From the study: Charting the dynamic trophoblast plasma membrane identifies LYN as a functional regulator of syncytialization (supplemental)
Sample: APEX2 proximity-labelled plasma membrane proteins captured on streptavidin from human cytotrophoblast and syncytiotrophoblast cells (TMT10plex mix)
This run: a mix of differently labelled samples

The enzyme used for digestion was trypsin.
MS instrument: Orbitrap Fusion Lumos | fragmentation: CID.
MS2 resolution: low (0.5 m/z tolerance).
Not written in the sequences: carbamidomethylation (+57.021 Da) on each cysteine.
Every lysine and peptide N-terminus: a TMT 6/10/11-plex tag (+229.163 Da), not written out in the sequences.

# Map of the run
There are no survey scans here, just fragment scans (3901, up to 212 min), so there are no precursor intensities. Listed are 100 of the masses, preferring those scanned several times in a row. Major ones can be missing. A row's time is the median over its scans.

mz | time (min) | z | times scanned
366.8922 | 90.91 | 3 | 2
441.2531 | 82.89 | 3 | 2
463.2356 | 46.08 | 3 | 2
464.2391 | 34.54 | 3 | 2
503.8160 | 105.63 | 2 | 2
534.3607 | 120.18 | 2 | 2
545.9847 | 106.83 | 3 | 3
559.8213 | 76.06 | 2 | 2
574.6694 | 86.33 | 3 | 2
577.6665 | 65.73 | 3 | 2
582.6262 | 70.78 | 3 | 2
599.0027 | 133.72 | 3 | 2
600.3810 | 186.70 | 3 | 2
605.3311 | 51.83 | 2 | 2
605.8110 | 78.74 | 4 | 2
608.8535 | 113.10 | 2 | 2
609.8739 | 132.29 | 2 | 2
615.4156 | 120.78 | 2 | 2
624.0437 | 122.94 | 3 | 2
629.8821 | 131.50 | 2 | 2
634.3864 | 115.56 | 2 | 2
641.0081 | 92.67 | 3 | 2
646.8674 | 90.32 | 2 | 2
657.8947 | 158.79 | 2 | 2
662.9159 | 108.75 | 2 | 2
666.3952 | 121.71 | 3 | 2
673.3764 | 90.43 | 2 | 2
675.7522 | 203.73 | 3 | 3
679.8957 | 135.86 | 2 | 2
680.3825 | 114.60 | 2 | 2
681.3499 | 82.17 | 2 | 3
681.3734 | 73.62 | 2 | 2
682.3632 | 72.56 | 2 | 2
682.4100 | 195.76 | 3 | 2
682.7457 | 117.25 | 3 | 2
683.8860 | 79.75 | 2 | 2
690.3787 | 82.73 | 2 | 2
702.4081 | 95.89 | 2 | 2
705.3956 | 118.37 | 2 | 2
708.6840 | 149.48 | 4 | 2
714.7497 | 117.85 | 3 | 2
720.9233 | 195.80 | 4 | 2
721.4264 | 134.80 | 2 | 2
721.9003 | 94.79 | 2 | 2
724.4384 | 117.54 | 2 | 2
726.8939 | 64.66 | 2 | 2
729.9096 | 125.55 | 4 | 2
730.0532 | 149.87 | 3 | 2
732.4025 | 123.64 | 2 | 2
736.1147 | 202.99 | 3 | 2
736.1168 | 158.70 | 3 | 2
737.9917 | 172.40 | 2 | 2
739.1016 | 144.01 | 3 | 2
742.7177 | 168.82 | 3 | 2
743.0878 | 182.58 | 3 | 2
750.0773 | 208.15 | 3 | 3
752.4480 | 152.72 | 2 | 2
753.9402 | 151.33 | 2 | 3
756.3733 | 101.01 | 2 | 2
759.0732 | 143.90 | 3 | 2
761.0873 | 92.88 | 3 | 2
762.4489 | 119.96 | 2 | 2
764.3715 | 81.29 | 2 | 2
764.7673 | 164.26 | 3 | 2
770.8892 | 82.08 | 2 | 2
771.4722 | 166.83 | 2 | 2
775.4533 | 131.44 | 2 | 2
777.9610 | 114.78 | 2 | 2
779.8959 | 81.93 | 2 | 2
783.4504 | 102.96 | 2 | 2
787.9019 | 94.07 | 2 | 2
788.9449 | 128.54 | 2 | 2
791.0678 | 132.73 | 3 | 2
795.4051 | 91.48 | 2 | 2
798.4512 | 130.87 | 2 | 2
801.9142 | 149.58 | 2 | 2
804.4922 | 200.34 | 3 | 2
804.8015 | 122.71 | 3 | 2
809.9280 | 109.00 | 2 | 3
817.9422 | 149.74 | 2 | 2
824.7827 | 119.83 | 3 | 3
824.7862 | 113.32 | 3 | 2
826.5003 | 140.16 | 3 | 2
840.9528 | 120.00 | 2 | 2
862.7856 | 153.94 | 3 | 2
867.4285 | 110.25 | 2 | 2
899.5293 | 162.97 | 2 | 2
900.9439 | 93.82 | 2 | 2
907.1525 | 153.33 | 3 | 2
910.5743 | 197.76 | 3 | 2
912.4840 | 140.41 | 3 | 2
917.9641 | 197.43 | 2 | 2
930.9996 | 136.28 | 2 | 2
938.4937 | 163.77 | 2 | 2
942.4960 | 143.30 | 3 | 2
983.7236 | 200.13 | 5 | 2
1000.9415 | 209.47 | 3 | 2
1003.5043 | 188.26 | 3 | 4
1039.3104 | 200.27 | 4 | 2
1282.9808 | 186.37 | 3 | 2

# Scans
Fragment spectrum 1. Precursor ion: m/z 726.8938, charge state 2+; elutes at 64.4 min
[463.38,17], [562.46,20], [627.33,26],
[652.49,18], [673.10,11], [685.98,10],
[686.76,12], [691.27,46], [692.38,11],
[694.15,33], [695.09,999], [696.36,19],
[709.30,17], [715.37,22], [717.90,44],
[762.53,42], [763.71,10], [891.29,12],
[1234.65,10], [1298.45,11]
Leading candidate: AM(ox)QDAEVSK
Estimated probability: 0.90
From: Stress-70 protein, mitochondrial (HSPA9, P38646)
Fragment annotation:
463.38,y2
562.46,y3
691.27,b4
692.38,b4 13C
717.90,parent-H2O++

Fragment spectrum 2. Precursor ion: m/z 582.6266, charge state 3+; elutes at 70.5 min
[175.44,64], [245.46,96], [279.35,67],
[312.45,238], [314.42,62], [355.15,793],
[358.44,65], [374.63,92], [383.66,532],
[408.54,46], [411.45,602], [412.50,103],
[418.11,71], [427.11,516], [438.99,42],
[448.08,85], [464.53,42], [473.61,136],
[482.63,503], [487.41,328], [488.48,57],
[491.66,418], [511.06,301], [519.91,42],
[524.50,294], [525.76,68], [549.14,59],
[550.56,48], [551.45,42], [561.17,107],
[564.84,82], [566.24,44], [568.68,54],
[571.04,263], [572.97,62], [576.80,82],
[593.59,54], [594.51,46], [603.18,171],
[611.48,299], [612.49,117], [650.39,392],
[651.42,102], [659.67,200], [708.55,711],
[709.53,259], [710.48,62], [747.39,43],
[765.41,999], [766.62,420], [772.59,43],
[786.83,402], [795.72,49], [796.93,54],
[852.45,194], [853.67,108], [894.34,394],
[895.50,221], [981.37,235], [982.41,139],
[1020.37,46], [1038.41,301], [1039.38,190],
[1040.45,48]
Leading candidate: QEYDESGPSIVHR
Estimated probability: 0.99
From: Actin, cytoplasmic 2 (ACTG1, P63261) (or a close relative)
Fragment annotation:
312.45,y2
355.15,y6++
358.44,b1
383.66,y7++
411.45,y3
412.50,y3 13C
427.11,y8++
487.41,b2
488.48,b2 13C
491.66,y9++ or b6++
511.06,b7-H2O++
519.91,b7++
524.50,y4
549.14,y10++
576.80,parent-H2O+++
611.48,y5
612.49,y5 13C
650.39,b3
651.42,b3 13C
708.55,y6
709.53,y6 13C
765.41,b4 or y7
786.83,b12++
852.45,y8
894.34,b5
895.50,b5 13C
981.37,b6 or y9
1038.41,b7
1039.38,b7 13C

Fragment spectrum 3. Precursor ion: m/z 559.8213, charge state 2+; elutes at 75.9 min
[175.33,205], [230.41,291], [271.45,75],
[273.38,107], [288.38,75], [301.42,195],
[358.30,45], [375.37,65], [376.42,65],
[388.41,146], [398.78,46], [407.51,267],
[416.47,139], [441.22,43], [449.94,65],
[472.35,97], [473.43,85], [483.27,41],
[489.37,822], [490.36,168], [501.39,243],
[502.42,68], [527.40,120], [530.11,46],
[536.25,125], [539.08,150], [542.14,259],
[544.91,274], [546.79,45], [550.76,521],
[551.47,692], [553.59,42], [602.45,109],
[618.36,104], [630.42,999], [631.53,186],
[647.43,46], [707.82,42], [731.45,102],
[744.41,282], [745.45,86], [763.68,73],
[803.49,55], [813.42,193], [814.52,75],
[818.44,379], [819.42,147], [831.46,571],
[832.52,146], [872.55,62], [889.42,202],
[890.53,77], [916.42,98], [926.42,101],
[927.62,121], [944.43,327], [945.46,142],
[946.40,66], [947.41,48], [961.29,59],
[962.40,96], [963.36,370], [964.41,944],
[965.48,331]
Leading candidate: ASLENSLR
Estimated probability: 0.99
From: Keratin, type I cytoskeletal 18 (KRT18, P05783) (or a close relative)
Fragment annotation:
175.33,y1
273.38,a1
288.38,y2
301.42,b1
358.30,y3-NH3
375.37,y3
388.41,b2
472.35,y4-NH3
483.27,b3-H2O
489.37,y4
490.36,y4 13C
501.39,b3
502.42,b3 13C
550.76,parent-H2O++
618.36,y5
630.42,b4
631.53,b4 13C
731.45,y6
744.41,b5
745.45,b5 13C
803.49,a6
813.42,b6-H2O
818.44,y7
819.42,y7 13C
831.46,b6
832.52,b6 13C
926.42,b7-H2O
927.62,b7-NH3
944.43,b7
945.46,b7 13C

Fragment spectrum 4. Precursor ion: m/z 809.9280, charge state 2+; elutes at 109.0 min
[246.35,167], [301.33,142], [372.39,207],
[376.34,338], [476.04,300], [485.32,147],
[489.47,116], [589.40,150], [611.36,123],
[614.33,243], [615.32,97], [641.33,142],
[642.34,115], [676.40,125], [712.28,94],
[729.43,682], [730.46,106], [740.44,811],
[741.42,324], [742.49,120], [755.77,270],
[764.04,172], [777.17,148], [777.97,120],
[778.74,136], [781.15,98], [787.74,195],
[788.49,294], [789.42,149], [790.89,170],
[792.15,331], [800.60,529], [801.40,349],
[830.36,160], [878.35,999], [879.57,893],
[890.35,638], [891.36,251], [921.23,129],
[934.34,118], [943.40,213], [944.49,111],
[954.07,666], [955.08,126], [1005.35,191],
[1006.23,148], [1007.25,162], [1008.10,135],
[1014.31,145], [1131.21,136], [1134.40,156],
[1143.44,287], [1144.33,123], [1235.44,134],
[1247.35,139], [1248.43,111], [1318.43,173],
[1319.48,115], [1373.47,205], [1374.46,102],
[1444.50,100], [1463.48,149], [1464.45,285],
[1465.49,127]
Leading candidate: AALEDTLAETEAR
Estimated probability: 0.99
From: Keratin, type I cytoskeletal 19 (KRT19, P08727) (or a close relative)
Fragment annotation:
301.33,b1
476.04,y4
485.32,b3
614.33,b4
615.32,b4 13C
676.40,y6
729.43,b5
730.46,b5 13C
800.60,parent-H2O++
830.36,b6
890.35,y8
891.36,y8 13C
943.40,b7
944.49,b7 13C
1005.35,y9
1006.23,y9 13C
1014.31,b8
1134.40,y10
1143.44,b9
1144.33,b9 13C
1247.35,y11
1248.43,y11 13C
1318.43,y12
1319.48,y12 13C
1373.47,b11
1374.46,b11 13C
1444.50,b12

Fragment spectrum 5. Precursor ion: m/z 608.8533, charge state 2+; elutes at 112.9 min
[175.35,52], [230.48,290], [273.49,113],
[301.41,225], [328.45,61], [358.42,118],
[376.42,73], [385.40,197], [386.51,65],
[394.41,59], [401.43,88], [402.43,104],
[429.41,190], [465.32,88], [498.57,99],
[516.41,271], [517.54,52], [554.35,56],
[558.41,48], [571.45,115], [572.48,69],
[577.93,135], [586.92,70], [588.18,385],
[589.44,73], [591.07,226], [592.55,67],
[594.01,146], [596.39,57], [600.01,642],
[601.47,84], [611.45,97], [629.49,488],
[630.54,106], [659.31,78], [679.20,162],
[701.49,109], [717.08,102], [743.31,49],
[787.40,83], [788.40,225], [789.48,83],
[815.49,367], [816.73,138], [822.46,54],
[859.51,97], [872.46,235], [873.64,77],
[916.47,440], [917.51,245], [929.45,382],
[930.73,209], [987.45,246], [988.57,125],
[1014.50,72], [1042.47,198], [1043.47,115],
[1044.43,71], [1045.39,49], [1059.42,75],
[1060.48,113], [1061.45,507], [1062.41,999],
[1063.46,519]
Leading candidate: AGASLWGGLR
Estimated probability: 0.99
From: Integrin alpha-5 (ITGA5, P08648)
Fragment annotation:
301.41,b1
358.42,b2
401.43,a3
402.43,y4
429.41,b3
516.41,b4
517.54,b4 13C
588.18,y5
600.01,parent-H2O++
611.45,b5-H2O
629.49,b5
630.54,b5 13C
701.49,y6
788.40,y7
789.48,y7 13C
815.49,b6
859.51,y8
872.46,b7
873.64,b7 13C
916.47,y9
917.51,y9 13C
929.45,b8
1014.50,a9
1042.47,b9
1043.47,b9 13C

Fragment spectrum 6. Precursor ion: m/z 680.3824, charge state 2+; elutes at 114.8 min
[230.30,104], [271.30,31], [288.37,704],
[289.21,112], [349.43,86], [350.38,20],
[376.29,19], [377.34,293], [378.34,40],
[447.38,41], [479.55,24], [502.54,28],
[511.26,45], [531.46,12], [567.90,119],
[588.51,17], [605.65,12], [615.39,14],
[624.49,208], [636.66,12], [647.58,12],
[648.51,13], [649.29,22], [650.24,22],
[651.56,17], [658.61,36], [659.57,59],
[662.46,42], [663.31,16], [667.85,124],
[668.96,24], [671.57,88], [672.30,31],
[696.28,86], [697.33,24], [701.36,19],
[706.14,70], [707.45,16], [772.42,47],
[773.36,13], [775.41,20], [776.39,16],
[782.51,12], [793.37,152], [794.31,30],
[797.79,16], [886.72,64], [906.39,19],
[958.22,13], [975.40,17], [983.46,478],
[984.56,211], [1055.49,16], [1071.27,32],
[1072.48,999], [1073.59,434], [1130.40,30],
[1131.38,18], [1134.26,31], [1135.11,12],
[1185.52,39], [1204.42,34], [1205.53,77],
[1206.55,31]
Leading candidate: FPGQLNADLR
Estimated probability: 0.99
From: Tubulin beta chain (TUBB, P07437) (or a close relative)
Fragment annotation:
271.30,y2-NH3
288.37,y2
349.43,a1
377.34,b1
378.34,b1 13C
659.57,b4
671.57,parent-H2O++
772.42,b5
773.36,b5 13C
983.46,y9
984.56,y9 13C
1072.48,b8
1073.59,b8 13C

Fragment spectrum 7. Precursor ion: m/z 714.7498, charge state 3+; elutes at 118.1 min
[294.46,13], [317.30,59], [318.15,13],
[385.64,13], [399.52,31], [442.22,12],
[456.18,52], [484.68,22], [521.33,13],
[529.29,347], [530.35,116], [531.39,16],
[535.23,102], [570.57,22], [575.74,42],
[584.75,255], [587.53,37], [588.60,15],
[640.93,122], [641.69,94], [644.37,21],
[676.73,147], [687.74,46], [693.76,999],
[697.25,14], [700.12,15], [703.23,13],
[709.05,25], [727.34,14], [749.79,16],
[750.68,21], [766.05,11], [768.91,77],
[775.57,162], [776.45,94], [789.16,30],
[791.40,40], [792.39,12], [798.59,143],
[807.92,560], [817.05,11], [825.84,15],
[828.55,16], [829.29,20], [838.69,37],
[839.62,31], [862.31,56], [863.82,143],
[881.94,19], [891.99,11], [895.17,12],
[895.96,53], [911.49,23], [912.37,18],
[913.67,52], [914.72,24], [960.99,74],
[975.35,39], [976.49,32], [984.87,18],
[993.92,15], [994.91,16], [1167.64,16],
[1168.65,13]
Leading candidate: KPLIGTVLAM(ox)DPDAAR
Estimated probability: 0.99
From: Cadherin-5 (CDH5, P33151)
Fragment annotation:
317.30,y3
399.52,b3++
529.29,y5
530.35,y5 13C
535.23,b6++
584.75,b7++
587.53,b1
588.60,b1 13C
640.93,b8++
644.37,y6
676.73,b9++
709.05,parent-H2O+++
791.40,y7
792.39,y7 13C
798.59,b11-H2O++
807.92,b11++
862.31,y8
913.67,b13++
975.35,y9

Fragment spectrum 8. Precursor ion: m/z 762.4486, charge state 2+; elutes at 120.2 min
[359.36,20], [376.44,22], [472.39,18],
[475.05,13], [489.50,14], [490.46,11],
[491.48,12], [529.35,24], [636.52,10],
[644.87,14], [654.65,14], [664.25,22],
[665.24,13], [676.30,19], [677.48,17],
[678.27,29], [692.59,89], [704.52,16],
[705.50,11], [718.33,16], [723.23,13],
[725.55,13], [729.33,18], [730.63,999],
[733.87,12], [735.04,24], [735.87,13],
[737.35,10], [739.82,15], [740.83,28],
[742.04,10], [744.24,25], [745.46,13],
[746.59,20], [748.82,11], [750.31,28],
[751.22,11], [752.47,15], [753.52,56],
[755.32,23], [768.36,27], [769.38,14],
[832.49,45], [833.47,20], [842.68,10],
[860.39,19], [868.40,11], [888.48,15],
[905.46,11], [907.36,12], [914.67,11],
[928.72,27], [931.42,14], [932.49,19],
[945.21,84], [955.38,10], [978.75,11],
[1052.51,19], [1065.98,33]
Leading candidate: EIGYPVM(ox)IK
Estimated probability: 0.90
From: Propionyl-CoA carboxylase alpha chain, mitochondrial (PCCA, P05165)
Fragment annotation:
376.44,y1
529.35,b3
692.59,b4
753.52,parent-H2O++
832.49,y5
833.47,y5 13C

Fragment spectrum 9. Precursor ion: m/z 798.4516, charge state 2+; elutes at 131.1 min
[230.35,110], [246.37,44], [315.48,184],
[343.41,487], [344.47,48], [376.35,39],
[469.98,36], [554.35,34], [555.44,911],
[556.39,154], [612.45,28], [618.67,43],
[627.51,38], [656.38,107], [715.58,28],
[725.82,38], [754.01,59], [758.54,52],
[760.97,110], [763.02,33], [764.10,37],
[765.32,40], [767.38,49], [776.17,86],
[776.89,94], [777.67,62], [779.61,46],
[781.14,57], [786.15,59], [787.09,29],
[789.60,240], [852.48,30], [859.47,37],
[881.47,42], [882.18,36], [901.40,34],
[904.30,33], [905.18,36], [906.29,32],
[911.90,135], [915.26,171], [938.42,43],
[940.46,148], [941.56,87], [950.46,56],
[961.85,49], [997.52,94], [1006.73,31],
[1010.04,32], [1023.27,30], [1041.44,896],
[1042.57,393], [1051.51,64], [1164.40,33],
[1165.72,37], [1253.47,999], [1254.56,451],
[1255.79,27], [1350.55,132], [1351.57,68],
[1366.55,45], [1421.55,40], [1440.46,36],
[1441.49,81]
Leading candidate: LPDTPQGLLGEAR
Estimated probability: 0.99
From: Endoglin (ENG, P17813)
Fragment annotation:
343.41,b1
555.44,b3
556.39,b3 13C
656.38,b4
789.60,parent-H2O++
881.47,b6
938.42,b7
940.46,y9
941.56,y9 13C
1041.44,y10
1042.57,y10 13C
1051.51,b8
1253.47,y12
1254.56,y12 13C
1350.55,b11
1351.57,b11 13C
1421.55,b12

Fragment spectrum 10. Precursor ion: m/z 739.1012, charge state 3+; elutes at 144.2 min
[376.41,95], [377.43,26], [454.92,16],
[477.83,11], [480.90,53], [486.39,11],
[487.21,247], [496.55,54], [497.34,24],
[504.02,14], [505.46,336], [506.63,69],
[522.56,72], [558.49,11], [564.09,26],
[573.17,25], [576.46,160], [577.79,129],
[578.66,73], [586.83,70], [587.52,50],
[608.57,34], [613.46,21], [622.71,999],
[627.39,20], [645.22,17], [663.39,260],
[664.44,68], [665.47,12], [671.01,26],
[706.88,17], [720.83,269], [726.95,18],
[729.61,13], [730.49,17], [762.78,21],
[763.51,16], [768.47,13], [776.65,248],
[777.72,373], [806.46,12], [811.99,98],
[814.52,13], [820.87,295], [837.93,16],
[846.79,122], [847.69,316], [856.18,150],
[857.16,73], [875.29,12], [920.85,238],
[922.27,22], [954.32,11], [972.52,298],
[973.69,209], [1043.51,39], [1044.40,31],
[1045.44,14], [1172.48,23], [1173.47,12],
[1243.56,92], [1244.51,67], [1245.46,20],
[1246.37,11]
Leading candidate: IHFPLATYAPVISAEK
Estimated probability: 0.99
From: Tubulin alpha-1B chain (TUBA1B, P68363) (or a close relative)
Fragment annotation:
376.41,y1
377.43,y1 13C
487.21,y7++ or y2-H2O
505.46,y2
506.63,y2 13C
522.56,y8++
576.46,y3
577.79,b8-H2O++
586.83,b8++
613.46,b9-H2O++
622.71,b9++
627.39,b3
663.39,y4
664.44,y4 13C
671.01,b10++
720.83,b11++
776.65,y5
820.87,b13++
856.18,b14++
920.85,b15++
972.52,y7
973.69,y7 13C
1243.56,b9
1244.51,b9 13C

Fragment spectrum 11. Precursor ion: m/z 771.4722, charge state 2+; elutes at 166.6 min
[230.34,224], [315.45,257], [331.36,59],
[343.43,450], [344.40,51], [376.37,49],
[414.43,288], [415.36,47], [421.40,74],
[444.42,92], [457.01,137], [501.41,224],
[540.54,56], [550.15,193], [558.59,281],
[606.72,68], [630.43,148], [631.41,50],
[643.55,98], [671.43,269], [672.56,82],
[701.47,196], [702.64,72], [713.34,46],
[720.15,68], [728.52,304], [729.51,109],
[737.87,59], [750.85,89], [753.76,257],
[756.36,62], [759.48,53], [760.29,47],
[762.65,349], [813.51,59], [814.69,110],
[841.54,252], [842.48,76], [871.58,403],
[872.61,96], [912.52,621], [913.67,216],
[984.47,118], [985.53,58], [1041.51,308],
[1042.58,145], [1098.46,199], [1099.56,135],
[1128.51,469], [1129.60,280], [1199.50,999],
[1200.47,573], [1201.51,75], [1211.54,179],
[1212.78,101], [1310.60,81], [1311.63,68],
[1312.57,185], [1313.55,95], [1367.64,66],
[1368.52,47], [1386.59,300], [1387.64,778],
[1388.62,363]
Leading candidate: IASGLGLAWIVGR
Estimated probability: 0.99
From: Glutathione S-transferase 3, mitochondrial (MGST3, O14880)
Fragment annotation:
315.45,a1
331.36,y3
343.43,b1
414.43,b2
415.36,b2 13C
444.42,y4
501.41,b3
540.54,b4-H2O
558.59,b4
630.43,y5
631.41,y5 13C
643.55,a5
671.43,b5
672.56,b5 13C
701.47,y6
702.64,y6 13C
728.52,b6
729.51,b6 13C
762.65,parent-H2O++
813.51,a7
814.69,y7
841.54,b7
842.48,b7 13C
871.58,y8
872.61,y8 13C
912.52,b8
913.67,b8 13C
984.47,y9
985.53,y9 13C
1041.51,y10
1042.58,y10 13C
1098.46,b9
1099.56,b9 13C
1128.51,y11
1129.60,y11 13C
1199.50,y12
1200.47,y12 13C
1211.54,b10
1310.60,b11
1311.63,b11 13C
1367.64,b12
1368.52,b12 13C

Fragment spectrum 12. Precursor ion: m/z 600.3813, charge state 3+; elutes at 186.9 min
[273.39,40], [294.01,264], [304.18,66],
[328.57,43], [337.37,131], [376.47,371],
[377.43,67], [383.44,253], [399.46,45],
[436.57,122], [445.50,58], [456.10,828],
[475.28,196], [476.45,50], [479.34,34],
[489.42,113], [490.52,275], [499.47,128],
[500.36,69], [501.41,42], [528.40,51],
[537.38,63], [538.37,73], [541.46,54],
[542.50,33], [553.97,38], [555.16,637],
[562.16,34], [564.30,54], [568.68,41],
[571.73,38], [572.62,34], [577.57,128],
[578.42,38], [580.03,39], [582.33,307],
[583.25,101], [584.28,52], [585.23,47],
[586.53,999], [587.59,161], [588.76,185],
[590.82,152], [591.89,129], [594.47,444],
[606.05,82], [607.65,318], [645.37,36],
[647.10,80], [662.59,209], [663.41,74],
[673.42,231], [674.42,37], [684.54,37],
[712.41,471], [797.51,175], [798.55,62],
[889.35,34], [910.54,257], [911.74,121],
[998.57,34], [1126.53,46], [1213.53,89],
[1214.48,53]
Leading candidate: IILDLISESPIK
Estimated probability: 0.99
From: Heterogeneous nuclear ribonucleoprotein K (HNRNPK, P61978)
Fragment annotation:
294.01,y3++
337.37,y4++
376.47,y1
377.43,y1 13C
445.50,y6++
456.10,b6++
489.42,y2
490.52,b7-H2O++
499.47,b7++
541.46,a3
555.16,b8-H2O++
586.53,y3
587.59,y3 13C
594.47,parent-H2O+++
607.65,b9++
673.42,y4
674.42,y4 13C
684.54,b4
712.41,b11++
797.51,b5
798.55,b5 13C
889.35,y6
910.54,b6
911.74,b6 13C
1126.53,b8
1213.53,b9 or y9-NH3

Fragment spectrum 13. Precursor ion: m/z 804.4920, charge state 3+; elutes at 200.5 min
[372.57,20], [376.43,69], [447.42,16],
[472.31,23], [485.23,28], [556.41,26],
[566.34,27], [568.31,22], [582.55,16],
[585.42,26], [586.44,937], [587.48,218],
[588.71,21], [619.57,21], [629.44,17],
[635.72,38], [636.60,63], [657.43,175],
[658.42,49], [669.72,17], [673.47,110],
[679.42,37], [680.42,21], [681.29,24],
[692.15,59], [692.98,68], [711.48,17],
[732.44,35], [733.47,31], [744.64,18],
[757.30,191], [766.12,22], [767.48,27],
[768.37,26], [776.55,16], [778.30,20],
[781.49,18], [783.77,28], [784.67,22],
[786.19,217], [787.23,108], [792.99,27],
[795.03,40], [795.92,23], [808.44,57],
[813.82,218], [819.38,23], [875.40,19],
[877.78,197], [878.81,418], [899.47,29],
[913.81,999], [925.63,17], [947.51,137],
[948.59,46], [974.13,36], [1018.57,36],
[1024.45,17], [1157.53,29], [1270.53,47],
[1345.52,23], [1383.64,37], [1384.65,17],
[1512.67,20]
Leading candidate: EIFLSQPILLELEAPLK
Estimated probability: 0.99
From: Serine/threonine-protein phosphatase PP1-alpha catalytic subunit (PPP1CA, P62136) (or a close relative)
Fragment annotation:
376.43,y1
568.31,y3-H2O
586.44,y3
587.48,y3 13C
657.43,y4
658.42,y4 13C
732.44,b4
757.30,b11++
786.19,y5
787.23,y5 13C
813.82,b12++
819.38,b5
877.78,b13++
899.47,y6
913.81,b14++
947.51,b6
948.59,b6 13C
1157.53,b8
1270.53,b9
1383.64,b10
1384.65,b10 13C
1512.67,b11

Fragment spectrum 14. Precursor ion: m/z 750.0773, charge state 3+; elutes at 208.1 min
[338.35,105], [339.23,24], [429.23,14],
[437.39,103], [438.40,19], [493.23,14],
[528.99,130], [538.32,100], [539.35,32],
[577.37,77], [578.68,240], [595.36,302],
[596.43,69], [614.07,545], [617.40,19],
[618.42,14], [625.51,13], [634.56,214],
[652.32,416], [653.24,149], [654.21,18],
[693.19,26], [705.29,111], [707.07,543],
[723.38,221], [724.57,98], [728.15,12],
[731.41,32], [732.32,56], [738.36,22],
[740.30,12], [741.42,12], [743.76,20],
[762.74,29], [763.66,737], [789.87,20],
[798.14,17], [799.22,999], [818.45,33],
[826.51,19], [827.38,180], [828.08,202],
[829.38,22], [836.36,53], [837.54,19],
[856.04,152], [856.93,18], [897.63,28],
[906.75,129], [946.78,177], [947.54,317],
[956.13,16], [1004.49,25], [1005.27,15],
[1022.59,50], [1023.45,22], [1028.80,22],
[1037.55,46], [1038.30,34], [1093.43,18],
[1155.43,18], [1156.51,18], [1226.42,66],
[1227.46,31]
Leading candidate: EEGVVLEAVAWLAGGTVYR
Estimated probability: 0.99
From: Immunoglobulin superfamily member 8 (IGSF8, Q969P0)
Fragment annotation:
338.35,y2
437.39,y3
438.40,y3 13C
528.99,b8++
538.32,y4
539.35,y4 13C
577.37,y5-H2O
578.68,b9++
595.36,y5
596.43,y5 13C
614.07,b10++
652.32,y6
653.24,y6 13C
705.29,y7-H2O
707.07,b11++
723.38,y7
724.57,y7 13C
763.66,b12++
799.22,b13++
827.38,b14++
836.36,y8
837.54,y8 13C
856.04,b15++
897.63,b16-H2O++
906.75,b16++
1004.49,y9-H2O
1022.59,y9
1023.45,y9 13C
1037.55,b18++

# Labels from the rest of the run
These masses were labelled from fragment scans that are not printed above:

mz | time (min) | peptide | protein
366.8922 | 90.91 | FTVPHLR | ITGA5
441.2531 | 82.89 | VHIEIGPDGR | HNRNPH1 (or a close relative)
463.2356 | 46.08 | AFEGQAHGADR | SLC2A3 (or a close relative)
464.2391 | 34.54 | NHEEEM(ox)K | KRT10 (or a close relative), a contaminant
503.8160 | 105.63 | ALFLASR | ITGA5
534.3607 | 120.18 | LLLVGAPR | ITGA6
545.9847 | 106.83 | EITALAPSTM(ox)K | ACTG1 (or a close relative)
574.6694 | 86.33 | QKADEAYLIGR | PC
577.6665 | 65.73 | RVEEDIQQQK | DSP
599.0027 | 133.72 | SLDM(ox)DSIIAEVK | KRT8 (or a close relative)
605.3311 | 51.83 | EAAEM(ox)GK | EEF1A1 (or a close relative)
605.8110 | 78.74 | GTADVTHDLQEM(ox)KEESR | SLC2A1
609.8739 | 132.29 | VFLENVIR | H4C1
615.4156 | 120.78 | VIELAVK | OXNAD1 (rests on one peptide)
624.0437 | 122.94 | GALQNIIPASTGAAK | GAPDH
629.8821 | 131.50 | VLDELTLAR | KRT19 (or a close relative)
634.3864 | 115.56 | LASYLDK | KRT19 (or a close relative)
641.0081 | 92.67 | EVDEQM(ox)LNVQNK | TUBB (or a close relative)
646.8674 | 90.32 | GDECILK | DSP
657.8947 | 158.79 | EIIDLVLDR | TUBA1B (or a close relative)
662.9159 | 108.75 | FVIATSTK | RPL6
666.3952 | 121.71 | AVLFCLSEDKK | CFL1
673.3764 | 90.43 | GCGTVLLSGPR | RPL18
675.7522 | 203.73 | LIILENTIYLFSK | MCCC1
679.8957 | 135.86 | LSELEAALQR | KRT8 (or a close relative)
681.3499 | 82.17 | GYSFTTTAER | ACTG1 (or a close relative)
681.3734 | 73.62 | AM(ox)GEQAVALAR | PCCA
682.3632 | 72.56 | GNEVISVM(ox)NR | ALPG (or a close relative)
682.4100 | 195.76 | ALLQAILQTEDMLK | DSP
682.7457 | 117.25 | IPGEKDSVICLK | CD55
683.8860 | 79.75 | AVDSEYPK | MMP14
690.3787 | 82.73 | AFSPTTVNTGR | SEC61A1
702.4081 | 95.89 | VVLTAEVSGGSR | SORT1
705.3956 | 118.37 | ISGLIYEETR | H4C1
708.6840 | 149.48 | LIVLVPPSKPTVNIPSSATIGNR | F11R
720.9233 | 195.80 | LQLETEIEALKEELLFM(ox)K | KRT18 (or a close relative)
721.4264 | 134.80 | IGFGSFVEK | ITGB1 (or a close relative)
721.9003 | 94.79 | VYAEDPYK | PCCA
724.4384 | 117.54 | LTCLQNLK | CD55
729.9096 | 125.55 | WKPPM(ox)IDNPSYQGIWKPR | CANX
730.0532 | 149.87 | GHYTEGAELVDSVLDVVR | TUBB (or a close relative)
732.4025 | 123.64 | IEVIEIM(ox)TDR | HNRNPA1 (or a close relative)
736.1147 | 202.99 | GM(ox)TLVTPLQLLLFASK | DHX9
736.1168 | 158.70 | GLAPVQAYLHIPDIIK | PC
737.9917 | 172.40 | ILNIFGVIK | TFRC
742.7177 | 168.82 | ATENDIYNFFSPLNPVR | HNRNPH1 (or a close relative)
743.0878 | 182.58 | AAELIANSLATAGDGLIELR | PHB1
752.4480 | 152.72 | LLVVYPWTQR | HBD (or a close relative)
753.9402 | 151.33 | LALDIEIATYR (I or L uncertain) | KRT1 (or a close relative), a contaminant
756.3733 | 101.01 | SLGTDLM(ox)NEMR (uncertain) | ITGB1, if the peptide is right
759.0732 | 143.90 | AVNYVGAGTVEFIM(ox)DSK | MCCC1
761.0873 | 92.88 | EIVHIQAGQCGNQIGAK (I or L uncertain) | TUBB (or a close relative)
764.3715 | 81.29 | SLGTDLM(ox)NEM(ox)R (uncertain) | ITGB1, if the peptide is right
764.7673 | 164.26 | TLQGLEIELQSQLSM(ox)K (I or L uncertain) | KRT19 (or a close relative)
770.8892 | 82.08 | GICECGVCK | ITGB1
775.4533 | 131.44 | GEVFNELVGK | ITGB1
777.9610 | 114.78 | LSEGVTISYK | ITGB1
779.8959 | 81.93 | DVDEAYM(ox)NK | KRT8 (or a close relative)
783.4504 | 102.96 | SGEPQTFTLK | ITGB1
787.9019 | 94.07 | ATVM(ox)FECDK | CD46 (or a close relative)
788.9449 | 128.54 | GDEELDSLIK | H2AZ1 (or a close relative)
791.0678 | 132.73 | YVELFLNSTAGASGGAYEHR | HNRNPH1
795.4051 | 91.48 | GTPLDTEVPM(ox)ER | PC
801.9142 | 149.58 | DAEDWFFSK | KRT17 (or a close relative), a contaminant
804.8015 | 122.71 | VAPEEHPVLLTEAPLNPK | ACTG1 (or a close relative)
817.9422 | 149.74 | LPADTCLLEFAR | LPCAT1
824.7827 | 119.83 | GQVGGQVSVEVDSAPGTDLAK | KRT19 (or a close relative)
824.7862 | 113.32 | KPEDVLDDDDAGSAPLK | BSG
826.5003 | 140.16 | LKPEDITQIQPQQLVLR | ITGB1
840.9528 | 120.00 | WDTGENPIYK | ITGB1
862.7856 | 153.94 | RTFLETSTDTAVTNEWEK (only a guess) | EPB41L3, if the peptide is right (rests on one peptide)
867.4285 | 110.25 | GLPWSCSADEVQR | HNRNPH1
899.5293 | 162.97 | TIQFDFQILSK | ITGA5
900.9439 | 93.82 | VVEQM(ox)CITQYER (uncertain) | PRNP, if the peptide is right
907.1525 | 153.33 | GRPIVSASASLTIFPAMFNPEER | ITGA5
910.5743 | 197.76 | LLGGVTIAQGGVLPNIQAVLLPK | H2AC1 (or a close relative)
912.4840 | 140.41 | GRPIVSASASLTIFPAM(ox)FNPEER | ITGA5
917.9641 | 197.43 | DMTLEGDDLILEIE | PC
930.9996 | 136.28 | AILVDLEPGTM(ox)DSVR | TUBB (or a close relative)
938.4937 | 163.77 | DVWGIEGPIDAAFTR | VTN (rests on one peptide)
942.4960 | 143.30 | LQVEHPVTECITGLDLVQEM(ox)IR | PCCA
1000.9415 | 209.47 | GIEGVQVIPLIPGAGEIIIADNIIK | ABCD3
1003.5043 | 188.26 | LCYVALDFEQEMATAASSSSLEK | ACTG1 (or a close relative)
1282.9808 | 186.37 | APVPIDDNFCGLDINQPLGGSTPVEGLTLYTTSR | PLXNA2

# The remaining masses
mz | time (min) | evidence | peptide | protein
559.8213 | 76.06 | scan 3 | ASLENSLR | KRT18 (or a close relative)
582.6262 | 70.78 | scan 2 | QEYDESGPSIVHR | ACTG1 (or a close relative)
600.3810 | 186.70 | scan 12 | IILDLISESPIK | HNRNPK
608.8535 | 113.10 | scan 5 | AGASLWGGLR | ITGA5
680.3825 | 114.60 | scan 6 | FPGQLNADLR | TUBB (or a close relative)
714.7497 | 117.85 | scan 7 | KPLIGTVLAM(ox)DPDAAR | CDH5
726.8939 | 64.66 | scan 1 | AM(ox)QDAEVSK | HSPA9
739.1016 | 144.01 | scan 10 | IHFPLATYAPVISAEK | TUBA1B (or a close relative)
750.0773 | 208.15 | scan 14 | EEGVVLEAVAWLAGGTVYR | IGSF8
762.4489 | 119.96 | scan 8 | EIGYPVM(ox)IK | PCCA
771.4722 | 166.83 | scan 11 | IASGLGLAWIVGR | MGST3
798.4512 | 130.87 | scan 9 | LPDTPQGLLGEAR | ENG
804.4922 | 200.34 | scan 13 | EIFLSQPILLELEAPLK | PPP1CA (or a close relative)
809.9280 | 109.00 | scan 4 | AALEDTLAETEAR | KRT19 (or a close relative)
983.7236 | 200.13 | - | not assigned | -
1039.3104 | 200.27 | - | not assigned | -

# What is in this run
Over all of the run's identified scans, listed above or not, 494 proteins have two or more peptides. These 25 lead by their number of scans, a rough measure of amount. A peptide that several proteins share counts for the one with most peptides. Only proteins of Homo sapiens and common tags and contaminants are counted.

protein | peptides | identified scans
Desmoplakin (DSP, P15924) | 73 | 78
Actin, cytoplasmic 2 (ACTG1, P63261) (or a close relative) | 19 | 74
Pyruvate carboxylase, mitochondrial (PC, P11498) | 45 | 56
Propionyl-CoA carboxylase alpha chain, mitochondrial (PCCA, P05165) | 38 | 52
Integrin beta-1 (ITGB1, P05556) | 30 | 49
Keratin, type I cytoskeletal 19 (KRT19, P08727) | 33 | 47
Keratin, type II cytoskeletal 8 (KRT8, P05787) | 30 | 45
Keratin, type II cytoskeletal 1 (KRT1, P04264), a common contaminant | 35 | 42
Integrin alpha-6 (ITGA6, P23229) | 38 | 41
Integrin alpha-5 (ITGA5, P08648) | 26 | 38
Tubulin beta chain (TUBB, P07437) | 19 | 34
Integrin beta-4 (ITGB4, P16144) | 32 | 33
Desmoglein-2 (DSG2, Q14126) | 29 | 33
Transferrin receptor protein 1 (TFRC, P02786) | 31 | 32
Endoplasmin (HSP90B1, P14625) | 31 | 31
Keratin, type I cytoskeletal 18 (KRT18, P05783) | 24 | 31
Epidermal growth factor receptor (EGFR, P00533) | 30 | 30
Keratin, type I cytoskeletal 10 (KRT10, P13645), a common contaminant | 25 | 28
Methylcrotonoyl-CoA carboxylase subunit alpha, mitochondrial (MCCC1, Q96RQ3) | 22 | 28
60 kDa heat shock protein, mitochondrial (HSPD1, P10809) | 21 | 27
Tubulin alpha-1B chain (TUBA1B, P68363) (or a close relative) | 19 | 27
Receptor-type tyrosine-protein phosphatase F (PTPRF, P10586) | 24 | 24
Keratin, type II cytoskeletal 7 (KRT7, P08729) | 20 | 23
Protein disulfide-isomerase A3 (PDIA3, P30101) | 22 | 22
Protein disulfide-isomerase (P4HB, P07237) | 21 | 22